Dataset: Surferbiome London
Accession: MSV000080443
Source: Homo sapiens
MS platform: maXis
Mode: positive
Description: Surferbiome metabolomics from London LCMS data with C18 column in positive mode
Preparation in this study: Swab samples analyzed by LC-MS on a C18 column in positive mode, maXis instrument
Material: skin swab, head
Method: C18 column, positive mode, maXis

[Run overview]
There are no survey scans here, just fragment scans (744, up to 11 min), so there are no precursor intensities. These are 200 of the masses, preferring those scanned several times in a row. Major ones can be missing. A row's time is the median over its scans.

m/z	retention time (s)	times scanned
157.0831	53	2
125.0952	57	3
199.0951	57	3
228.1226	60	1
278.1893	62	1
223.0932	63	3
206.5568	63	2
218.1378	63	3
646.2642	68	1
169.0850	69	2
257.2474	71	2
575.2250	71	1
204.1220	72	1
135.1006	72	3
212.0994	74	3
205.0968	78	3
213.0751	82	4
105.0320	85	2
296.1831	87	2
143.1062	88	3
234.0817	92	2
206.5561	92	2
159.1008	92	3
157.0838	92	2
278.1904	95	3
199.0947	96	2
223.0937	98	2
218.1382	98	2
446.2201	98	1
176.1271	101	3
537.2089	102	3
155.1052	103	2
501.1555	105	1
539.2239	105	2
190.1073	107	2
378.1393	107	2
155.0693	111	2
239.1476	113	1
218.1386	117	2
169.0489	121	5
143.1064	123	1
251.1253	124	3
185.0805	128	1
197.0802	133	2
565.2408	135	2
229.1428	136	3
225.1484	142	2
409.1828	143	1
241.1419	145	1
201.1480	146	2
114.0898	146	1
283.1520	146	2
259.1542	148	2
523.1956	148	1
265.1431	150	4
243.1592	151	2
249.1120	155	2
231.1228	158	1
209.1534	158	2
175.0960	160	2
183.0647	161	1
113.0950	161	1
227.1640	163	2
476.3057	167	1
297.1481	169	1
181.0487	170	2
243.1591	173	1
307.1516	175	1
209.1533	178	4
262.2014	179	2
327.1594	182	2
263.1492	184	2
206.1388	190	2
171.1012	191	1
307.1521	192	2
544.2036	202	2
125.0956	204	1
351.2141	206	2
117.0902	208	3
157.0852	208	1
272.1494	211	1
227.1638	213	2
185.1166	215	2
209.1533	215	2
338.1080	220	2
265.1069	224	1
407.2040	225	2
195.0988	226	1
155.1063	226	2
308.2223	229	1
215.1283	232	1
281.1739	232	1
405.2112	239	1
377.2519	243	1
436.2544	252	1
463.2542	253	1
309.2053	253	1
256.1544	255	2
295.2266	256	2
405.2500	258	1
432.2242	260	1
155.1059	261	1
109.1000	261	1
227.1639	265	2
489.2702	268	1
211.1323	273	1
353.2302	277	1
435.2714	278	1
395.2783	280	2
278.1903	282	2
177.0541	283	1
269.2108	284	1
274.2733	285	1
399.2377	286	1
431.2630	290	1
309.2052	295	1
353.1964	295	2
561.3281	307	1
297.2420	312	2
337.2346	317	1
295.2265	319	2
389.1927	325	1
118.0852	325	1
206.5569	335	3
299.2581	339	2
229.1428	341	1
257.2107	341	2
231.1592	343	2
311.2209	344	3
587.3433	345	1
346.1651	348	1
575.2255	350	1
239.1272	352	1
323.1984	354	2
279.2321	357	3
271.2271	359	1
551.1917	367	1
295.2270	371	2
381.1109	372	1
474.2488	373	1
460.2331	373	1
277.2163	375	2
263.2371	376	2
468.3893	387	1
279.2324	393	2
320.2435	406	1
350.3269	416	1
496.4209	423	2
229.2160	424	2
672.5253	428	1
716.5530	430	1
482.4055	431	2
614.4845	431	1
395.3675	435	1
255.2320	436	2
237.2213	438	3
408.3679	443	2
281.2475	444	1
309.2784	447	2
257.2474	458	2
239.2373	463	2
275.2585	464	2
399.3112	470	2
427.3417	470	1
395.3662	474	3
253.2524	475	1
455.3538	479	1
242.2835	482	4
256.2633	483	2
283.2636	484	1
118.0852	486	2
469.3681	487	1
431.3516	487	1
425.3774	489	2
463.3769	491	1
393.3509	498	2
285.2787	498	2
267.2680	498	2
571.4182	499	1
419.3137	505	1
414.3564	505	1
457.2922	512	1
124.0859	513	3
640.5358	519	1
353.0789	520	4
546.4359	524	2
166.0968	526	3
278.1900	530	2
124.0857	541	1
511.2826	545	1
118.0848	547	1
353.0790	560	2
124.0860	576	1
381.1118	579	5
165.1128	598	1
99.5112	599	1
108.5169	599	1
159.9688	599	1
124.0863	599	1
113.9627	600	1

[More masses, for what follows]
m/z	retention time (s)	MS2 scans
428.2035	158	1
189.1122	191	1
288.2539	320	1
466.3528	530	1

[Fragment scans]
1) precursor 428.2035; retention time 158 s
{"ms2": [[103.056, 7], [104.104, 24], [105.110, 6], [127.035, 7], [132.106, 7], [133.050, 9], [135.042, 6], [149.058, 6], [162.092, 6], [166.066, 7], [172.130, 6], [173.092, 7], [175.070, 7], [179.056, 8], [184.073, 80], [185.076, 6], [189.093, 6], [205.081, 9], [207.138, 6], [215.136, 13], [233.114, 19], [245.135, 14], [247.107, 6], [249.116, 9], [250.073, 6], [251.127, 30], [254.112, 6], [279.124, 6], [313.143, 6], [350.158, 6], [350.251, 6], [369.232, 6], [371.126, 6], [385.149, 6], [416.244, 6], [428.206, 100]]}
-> Tentatively the lipid LPC 9:1;O2 (C17H34NO9P, [M+H]+). This scan alone may not settle the call.

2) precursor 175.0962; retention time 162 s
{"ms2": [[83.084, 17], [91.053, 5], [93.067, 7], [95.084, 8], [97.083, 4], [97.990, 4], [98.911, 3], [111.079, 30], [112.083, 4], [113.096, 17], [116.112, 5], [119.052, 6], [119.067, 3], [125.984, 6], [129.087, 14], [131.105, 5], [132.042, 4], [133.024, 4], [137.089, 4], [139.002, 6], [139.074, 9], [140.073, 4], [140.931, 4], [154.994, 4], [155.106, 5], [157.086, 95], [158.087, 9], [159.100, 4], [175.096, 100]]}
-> Mass differences fit H2O to 157.086, CH2O2 + H2O to 111.079. [M+H]+ of C8H14O4; best candidate, uncertain: Suberic acid, O=C(O)CCCCCCC(=O)O. This scan alone may not settle the call.
Structure candidates for C8H14O4 [M+H]+, most likely first: Suberic acid, O=C(O)CCCCCCC(=O)O 0.56; something else 0.44

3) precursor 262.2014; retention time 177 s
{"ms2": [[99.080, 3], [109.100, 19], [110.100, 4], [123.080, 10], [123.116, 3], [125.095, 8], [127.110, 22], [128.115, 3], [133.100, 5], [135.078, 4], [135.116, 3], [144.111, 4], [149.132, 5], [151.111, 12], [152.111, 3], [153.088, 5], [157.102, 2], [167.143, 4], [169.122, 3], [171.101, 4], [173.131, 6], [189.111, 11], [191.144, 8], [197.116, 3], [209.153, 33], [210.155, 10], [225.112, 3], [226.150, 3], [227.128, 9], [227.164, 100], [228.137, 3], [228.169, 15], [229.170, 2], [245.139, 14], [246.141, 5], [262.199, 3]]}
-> Fragments: 227.164 C13H23O3+, 209.153 C13H21O2+. C13H28NO4+; most likely C13H24O4 as [M+NH4]+. No structure assigned.

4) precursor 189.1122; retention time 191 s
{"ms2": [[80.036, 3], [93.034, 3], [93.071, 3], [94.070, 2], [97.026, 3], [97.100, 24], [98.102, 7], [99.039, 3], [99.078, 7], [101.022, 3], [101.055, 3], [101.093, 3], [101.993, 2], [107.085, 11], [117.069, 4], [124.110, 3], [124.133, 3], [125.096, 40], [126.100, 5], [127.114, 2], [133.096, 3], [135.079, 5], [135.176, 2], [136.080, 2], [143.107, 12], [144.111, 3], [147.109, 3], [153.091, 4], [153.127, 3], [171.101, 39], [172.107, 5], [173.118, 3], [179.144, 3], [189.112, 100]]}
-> Neutral losses: H2O (water) to 171.101. [M+H]+ of C9H16O4. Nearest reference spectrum Azelaic acid, O=C(O)CCCCCCCC(=O)O; the fit is partial, so an isomer is as likely. Lipid shorthand: FA 9:1;O2.

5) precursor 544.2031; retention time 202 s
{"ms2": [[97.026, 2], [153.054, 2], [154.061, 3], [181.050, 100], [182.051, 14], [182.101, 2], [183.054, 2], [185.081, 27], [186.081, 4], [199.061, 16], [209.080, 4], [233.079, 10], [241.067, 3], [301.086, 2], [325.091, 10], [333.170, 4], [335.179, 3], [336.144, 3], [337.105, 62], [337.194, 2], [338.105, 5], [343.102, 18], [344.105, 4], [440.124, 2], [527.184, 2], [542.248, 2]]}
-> [M+NH4]+ of C24H30O13; a weak lead is COc1cc(C(=O)OCC2OC(Oc3cc(OC)c(OC)c(OC)c3)C(O)C(O)C2O)cc(OC)c1O or something close to it. Class: Tannins.
Structure candidates for C24H30O13 [M+NH4]+, most likely first: COc1cc(C(=O)OCC2OC(Oc3cc(OC)c(OC)c(OC)c3)C(O)C(O)C2O)cc(OC)c1O 0.20; COc1cc(C(=O)OCC2OC(Oc3c(OC)cc(CO)cc3OC)C(O)C(O)C2O)cc(OC)c1O (in silico) 0.06; something else 0.74

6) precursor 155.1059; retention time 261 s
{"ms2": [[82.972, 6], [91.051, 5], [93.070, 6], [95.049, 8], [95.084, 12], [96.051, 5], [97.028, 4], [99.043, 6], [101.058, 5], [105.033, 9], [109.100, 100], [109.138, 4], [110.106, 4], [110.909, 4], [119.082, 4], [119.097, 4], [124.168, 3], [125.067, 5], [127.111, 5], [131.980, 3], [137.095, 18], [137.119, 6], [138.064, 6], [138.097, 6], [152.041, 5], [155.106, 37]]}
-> Mass differences fit H2O to 137.095, CH2O2 to 109.100, C2H4O2 to 95.084. C9H15O2+; most likely C9H14O2 as [M+H]+. No structure assigned. This scan alone may not settle the call.
Structure candidates for C9H14O2 [M+H]+, most likely first: Octahydrocoumarin, trans-(-)-, O=C1CCC2CCCCC2O1 0.30; 5-pent-1-enyloxolan-2-one, CCCC=CC1CCC(=O)O1 0.16; 5-(3-methylbut-1-enyl)oxolan-2-one, CC(C)C=CC1CCC(=O)O1 0.04; 5-(2,2-dimethylcyclopropyl)oxolan-2-one, CC1(C)CC1C1CCC(=O)O1 0.03; something else 0.47

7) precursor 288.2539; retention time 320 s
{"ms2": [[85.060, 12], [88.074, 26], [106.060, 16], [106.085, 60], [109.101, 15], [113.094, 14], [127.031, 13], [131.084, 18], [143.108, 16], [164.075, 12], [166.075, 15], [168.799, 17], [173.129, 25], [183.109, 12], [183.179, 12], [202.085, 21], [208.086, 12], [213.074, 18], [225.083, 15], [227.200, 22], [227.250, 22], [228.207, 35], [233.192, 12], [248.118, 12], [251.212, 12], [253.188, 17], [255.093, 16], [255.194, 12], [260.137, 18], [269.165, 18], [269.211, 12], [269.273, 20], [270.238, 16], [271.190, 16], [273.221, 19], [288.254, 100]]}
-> Peaks explained: 227.200 C14H27O2+, 131.084 C10H11+, 109.101 C8H13+, 106.085 C4H12NO2+. [M+H]+ of C16H33NO3; a weak lead is Lauryl diethanolamide, CCCCCCCCCCCC(=O)N(CCO)CCO or something close to it. Some main peaks are unassigned, so the spectrum may be mixed.

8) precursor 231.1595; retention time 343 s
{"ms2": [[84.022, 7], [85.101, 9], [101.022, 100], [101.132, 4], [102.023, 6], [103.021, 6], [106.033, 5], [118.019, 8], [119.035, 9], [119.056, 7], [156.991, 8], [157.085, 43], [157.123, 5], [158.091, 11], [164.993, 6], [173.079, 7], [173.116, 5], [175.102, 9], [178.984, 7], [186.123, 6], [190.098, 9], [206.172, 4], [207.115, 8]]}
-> [M+H]+ of C12H22O4; a weak lead is Dibutyl succinate, CCCCOC(=O)CCC(=O)OCCCC or something close to it. This scan alone may not settle the call.
Structure candidates for C12H22O4 [M+H]+, most likely first: Dibutyl succinate, CCCCOC(=O)CCC(=O)OCCCC 0.31; 4-octoxy-4-oxobutanoic acid, CCCCCCCCOC(=O)CCC(=O)O 0.03; something else 0.66

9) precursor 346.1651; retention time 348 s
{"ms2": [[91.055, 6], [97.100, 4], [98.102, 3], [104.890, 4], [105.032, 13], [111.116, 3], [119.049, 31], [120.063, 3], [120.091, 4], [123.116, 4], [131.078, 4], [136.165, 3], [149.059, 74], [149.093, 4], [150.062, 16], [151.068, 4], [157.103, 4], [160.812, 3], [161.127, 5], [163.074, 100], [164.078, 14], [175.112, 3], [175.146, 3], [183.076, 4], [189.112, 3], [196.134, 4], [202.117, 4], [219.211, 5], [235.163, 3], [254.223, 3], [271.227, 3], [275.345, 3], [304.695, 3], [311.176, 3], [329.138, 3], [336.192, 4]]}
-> Fragment formulas: 163.074 C10H11O2+, 149.059 C9H9O2+. C19H24NO5+; most likely C19H20O5 as [M+NH4]+. No structure assigned.
Structure candidates for C19H20O5 [M+NH4]+, most likely first: 2-(2-benzoyloxyethoxy)ethyl 4-methylbenzoate, Cc1ccc(C(=O)OCCOCCOC(=O)c2ccccc2)cc1 0.40; something else 0.60

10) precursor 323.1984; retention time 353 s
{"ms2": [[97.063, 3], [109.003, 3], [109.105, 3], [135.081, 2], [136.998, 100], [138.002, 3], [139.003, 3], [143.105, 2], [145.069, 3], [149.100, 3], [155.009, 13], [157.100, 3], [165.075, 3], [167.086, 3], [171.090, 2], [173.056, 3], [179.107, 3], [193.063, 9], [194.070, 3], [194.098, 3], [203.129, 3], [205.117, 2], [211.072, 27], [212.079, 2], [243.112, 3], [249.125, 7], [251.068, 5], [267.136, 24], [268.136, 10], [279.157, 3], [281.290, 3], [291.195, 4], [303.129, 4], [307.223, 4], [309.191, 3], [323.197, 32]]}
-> Assigned ions: 267.136 C11H24O5P+, 211.072 C7H16O5P+, 136.998 C3H6O4P+. [M+H]+ of C15H31O5P; best candidate, uncertain: butyl 3-dibutoxyphosphorylpropanoate, CCCCOC(=O)CCP(=O)(OCCCC)OCCCC.
Structure candidates for C15H31O5P [M+H]+, most likely first: butyl 3-dibutoxyphosphorylpropanoate, CCCCOC(=O)CCP(=O)(OCCCC)OCCCC 0.70; something else 0.30

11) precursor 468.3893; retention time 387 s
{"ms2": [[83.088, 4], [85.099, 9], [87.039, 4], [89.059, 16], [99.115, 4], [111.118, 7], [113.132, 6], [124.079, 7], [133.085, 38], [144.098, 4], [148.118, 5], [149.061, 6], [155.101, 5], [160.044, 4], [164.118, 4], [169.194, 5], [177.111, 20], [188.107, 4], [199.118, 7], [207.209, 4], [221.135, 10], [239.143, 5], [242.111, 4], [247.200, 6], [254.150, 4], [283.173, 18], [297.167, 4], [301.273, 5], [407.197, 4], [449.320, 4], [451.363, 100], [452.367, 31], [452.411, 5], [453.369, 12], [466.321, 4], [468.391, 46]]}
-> [M+NH4]+ of C24H50O7; a weak lead is Hexaethylene glycol monododecyl ether, CCCCCCCCCCCCOCCOCCOCCOCCOCCOCCO or something close to it. Class: Organooxygen compounds.

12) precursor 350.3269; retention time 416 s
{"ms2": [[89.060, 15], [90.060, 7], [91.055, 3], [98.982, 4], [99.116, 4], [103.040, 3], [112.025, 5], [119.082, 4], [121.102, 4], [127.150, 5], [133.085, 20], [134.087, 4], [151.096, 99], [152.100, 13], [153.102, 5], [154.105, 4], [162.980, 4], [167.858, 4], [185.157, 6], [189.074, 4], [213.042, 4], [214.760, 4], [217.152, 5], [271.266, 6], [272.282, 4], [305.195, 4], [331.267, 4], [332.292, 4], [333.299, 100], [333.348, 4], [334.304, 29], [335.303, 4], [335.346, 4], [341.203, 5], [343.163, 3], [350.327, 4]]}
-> Mass differences fit NH3 to 333.299. C19H44NO4+; most likely C19H40O4 as [M+NH4]+. No structure assigned. This scan alone may not settle the call.
Structure candidates for C19H40O4 [M+NH4]+, most likely first: 2-[2-(2-tridecoxyethoxy)ethoxy]ethanol, CCCCCCCCCCCCCOCCOCCOCCO 0.32; something else 0.68

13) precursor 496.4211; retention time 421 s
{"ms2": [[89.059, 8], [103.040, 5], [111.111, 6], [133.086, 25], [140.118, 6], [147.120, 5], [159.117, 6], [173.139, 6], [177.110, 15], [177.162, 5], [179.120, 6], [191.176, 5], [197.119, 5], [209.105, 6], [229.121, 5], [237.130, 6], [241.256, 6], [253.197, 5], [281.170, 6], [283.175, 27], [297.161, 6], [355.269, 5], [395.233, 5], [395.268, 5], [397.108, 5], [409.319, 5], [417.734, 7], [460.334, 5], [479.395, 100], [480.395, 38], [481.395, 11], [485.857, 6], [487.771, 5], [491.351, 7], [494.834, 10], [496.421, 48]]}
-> [M+NH4]+ of C26H54O7; a weak lead is 3,6,9,12,15,18-Hexaoxadotriacontan-1-ol, CCCCCCCCCCCCCCOCCOCCOCCOCCOCCOCCO or something close to it. This scan alone may not settle the call.

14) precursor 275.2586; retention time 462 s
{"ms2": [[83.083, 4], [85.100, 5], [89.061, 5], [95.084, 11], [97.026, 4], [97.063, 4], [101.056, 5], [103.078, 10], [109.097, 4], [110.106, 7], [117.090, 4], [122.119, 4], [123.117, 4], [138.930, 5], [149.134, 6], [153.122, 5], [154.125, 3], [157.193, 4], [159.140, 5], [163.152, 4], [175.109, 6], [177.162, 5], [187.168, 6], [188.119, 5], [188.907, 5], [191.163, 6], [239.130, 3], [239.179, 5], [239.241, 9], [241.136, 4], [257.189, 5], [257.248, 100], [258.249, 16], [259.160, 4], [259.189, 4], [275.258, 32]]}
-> Mass differences fit H2O to 257.248. Assigned ions: 257.248 C16H33O2+, 191.163 C10H23O3+, 187.168 C11H23O2+, 95.084 C7H11+. C16H35O3+; most likely C16H34O3 as [M+H]+. No structure assigned.

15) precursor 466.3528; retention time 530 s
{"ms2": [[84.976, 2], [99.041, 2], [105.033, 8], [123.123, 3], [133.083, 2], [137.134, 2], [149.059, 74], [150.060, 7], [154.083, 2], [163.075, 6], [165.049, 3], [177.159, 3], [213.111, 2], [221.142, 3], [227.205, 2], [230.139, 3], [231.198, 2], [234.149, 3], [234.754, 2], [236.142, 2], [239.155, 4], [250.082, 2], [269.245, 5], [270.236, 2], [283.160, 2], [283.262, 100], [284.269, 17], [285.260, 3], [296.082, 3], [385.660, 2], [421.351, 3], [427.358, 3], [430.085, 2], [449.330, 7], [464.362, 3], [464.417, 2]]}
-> Peaks explained: 283.262 C18H35O2+, 163.075 C10H11O2+, 149.059 C9H9O2+, 105.033 C7H5O+. Likely 2-(2-hexadecanoyloxyethoxy)ethyl benzoate, CCCCCCCCCCCCCCCC(=O)OCCOCCOC(=O)c1ccccc1 or a close isomer (C27H44O5, [M+NH4]+).

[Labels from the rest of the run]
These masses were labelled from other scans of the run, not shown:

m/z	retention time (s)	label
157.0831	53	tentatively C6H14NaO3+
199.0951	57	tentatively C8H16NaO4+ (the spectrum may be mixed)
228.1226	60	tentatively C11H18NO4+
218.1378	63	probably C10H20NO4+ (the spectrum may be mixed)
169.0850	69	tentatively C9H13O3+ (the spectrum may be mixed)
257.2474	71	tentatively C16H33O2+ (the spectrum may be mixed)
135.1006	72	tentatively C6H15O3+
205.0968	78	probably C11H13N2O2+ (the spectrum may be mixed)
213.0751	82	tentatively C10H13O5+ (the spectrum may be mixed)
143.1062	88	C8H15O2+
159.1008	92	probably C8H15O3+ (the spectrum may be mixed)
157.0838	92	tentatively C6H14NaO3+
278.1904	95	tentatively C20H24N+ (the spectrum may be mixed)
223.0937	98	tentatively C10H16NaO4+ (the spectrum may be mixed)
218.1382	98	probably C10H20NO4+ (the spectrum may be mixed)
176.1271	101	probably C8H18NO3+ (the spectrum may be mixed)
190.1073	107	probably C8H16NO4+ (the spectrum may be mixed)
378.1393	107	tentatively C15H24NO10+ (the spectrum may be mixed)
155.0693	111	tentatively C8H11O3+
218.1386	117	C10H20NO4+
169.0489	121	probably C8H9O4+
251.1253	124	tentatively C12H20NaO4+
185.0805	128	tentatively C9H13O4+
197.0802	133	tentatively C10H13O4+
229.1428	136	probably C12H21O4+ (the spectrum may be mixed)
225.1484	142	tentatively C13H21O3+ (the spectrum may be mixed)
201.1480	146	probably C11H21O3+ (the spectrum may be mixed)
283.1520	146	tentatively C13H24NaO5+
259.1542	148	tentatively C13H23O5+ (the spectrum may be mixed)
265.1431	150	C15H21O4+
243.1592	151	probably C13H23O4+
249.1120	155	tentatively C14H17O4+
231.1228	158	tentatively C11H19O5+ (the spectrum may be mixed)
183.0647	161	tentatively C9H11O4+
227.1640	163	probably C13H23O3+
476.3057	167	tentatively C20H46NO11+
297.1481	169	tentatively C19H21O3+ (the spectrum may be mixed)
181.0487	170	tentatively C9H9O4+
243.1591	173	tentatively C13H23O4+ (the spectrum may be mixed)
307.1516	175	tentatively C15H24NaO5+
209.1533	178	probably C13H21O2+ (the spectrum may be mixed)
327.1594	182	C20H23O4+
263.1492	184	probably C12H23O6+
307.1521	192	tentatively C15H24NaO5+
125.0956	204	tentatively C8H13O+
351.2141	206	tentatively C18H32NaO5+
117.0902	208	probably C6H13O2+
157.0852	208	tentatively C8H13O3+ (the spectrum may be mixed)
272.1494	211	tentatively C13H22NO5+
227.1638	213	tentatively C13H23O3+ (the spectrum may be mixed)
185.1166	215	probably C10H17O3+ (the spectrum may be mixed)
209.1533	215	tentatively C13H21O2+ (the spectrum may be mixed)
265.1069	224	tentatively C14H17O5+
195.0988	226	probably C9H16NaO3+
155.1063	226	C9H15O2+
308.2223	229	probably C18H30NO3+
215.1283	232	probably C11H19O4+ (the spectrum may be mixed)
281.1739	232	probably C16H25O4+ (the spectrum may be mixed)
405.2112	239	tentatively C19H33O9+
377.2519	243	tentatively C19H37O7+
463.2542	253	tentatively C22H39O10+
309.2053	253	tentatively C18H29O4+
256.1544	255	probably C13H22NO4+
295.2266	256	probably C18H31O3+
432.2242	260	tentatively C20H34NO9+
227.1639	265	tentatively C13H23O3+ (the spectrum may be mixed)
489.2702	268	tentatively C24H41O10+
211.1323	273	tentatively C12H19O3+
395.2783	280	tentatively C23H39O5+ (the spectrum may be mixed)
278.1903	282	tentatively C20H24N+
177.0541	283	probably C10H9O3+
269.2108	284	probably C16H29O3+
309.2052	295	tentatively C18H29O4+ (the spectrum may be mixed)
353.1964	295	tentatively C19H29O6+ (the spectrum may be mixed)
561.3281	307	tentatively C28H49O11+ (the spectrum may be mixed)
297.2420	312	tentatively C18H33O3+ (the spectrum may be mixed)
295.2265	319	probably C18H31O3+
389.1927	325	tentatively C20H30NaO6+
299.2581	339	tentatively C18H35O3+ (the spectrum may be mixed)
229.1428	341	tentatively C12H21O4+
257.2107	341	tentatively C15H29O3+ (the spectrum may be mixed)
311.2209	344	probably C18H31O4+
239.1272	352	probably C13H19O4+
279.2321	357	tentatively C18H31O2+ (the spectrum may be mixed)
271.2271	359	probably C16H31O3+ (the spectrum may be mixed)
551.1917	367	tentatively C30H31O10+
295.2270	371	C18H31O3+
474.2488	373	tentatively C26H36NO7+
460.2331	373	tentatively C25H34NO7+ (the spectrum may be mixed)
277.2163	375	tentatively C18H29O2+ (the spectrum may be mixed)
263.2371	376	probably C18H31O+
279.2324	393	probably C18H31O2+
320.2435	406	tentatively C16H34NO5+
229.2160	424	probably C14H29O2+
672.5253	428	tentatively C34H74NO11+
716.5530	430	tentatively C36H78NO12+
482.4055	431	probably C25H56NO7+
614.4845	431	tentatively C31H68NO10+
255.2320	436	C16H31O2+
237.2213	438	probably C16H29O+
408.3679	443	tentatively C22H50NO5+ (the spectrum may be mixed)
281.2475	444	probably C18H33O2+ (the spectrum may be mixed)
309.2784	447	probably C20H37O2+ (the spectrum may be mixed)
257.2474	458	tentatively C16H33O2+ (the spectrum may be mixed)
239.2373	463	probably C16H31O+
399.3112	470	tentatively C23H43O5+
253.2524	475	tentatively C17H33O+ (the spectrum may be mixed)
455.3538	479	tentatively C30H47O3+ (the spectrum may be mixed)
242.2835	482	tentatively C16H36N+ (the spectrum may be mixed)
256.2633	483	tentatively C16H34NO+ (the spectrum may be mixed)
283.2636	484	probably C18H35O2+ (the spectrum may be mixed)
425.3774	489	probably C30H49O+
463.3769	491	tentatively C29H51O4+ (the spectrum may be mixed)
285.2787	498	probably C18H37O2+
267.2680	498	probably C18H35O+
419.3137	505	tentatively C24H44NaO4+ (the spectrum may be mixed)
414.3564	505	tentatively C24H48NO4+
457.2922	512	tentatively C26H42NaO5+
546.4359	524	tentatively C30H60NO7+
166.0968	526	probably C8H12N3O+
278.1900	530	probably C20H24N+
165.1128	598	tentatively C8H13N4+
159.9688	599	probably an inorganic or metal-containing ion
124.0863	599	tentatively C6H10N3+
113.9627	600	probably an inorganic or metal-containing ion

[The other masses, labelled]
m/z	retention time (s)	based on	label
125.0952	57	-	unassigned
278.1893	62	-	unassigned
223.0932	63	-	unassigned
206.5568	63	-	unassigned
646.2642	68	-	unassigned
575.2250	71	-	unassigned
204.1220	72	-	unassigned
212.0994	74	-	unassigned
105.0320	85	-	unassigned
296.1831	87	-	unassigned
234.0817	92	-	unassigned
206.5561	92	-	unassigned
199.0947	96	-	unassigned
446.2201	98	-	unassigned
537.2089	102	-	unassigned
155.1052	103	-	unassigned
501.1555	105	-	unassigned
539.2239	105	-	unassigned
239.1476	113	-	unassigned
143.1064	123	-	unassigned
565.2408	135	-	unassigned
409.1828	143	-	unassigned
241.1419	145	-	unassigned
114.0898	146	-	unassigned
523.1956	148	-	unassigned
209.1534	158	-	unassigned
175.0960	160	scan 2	tentatively Suberic acid, C8H14O4 [M+H]+
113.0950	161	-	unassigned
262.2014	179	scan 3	probably C13H24O4 [M+NH4]+
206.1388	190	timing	probably [M+NH4]+ of the molecule that gives 189.1122 (tentatively Azelaic acid or an isomer)
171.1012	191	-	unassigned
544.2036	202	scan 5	tentatively COc1cc(C(=O)OCC2OC(Oc3cc(OC)c(OC)c(OC)c3)C(O)C(O)C2O)cc(OC)c1O or an isomer, C24H30O13 [M+NH4]+
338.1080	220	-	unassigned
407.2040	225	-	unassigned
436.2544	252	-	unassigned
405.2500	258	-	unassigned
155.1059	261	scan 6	probably C9H14O2 [M+H]+
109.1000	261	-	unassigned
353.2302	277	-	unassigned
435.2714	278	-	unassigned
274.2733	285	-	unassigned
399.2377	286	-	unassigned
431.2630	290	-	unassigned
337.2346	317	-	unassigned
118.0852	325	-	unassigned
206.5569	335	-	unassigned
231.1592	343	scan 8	tentatively Dibutyl succinate or an isomer, C12H22O4 [M+H]+, usually a lab contaminant
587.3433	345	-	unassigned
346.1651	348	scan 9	probably C19H20O5 [M+NH4]+
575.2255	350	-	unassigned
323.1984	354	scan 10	tentatively butyl 3-dibutoxyphosphorylpropanoate, C15H31O5P [M+H]+, usually a lab contaminant
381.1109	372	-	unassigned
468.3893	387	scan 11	tentatively Hexaethylene glycol monododecyl ether or an isomer, C24H50O7 [M+NH4]+, usually a lab contaminant
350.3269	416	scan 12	probably C19H40O4 [M+NH4]+
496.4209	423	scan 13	tentatively 3,6,9,12,15,18-Hexaoxadotriacontan-1-ol or an isomer, C26H54O7 [M+NH4]+, usually a lab contaminant
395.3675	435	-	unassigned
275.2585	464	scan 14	probably C16H34O3 [M+H]+
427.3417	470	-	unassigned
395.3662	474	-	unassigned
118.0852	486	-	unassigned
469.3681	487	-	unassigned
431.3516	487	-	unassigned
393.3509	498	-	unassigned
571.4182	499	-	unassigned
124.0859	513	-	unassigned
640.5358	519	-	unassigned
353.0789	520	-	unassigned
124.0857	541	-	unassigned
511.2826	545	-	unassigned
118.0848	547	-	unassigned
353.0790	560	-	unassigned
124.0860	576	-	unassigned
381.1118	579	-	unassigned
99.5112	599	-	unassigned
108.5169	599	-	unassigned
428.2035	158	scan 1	tentatively LPC 9:1;O2, C17H34NO9P [M+H]+
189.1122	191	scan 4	tentatively Azelaic acid or an isomer, C9H16O4 [M+H]+
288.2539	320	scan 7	tentatively Lauryl diethanolamide or an isomer, C16H33NO3 [M+H]+ (the spectrum may be mixed), usually a lab contaminant
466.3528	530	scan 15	likely 2-(2-hexadecanoyloxyethoxy)ethyl benzoate or an isomer, C27H44O5 [M+NH4]+, usually a lab contaminant

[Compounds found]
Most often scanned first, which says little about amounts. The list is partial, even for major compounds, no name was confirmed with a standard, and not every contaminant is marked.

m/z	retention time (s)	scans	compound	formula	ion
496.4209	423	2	tentatively 3,6,9,12,15,18-Hexaoxadotriacontan-1-ol or an isomer, usually a lab contaminant	C26H54O7	[M+NH4]+
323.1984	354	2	tentatively butyl 3-dibutoxyphosphorylpropanoate, usually a lab contaminant	C15H31O5P	[M+H]+
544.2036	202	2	tentatively COc1cc(C(=O)OCC2OC(Oc3cc(OC)c(OC)c(OC)c3)C(O)C(O)C2O)cc(OC)c1O or an isomer	C24H30O13	[M+NH4]+
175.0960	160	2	tentatively Suberic acid	C8H14O4	[M+H]+
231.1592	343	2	tentatively Dibutyl succinate or an isomer, usually a lab contaminant	C12H22O4	[M+H]+
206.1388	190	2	tentatively Azelaic acid or an isomer	C9H16O4	probably [M+NH4]+
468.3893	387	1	tentatively Hexaethylene glycol monododecyl ether or an isomer, usually a lab contaminant	C24H50O7	[M+NH4]+
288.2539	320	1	tentatively Lauryl diethanolamide or an isomer (the spectrum may be mixed), usually a lab contaminant	C16H33NO3	[M+H]+
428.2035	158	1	tentatively LPC 9:1;O2	C17H34NO9P	[M+H]+
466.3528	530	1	likely 2-(2-hexadecanoyloxyethoxy)ethyl benzoate or an isomer, usually a lab contaminant	C27H44O5	[M+NH4]+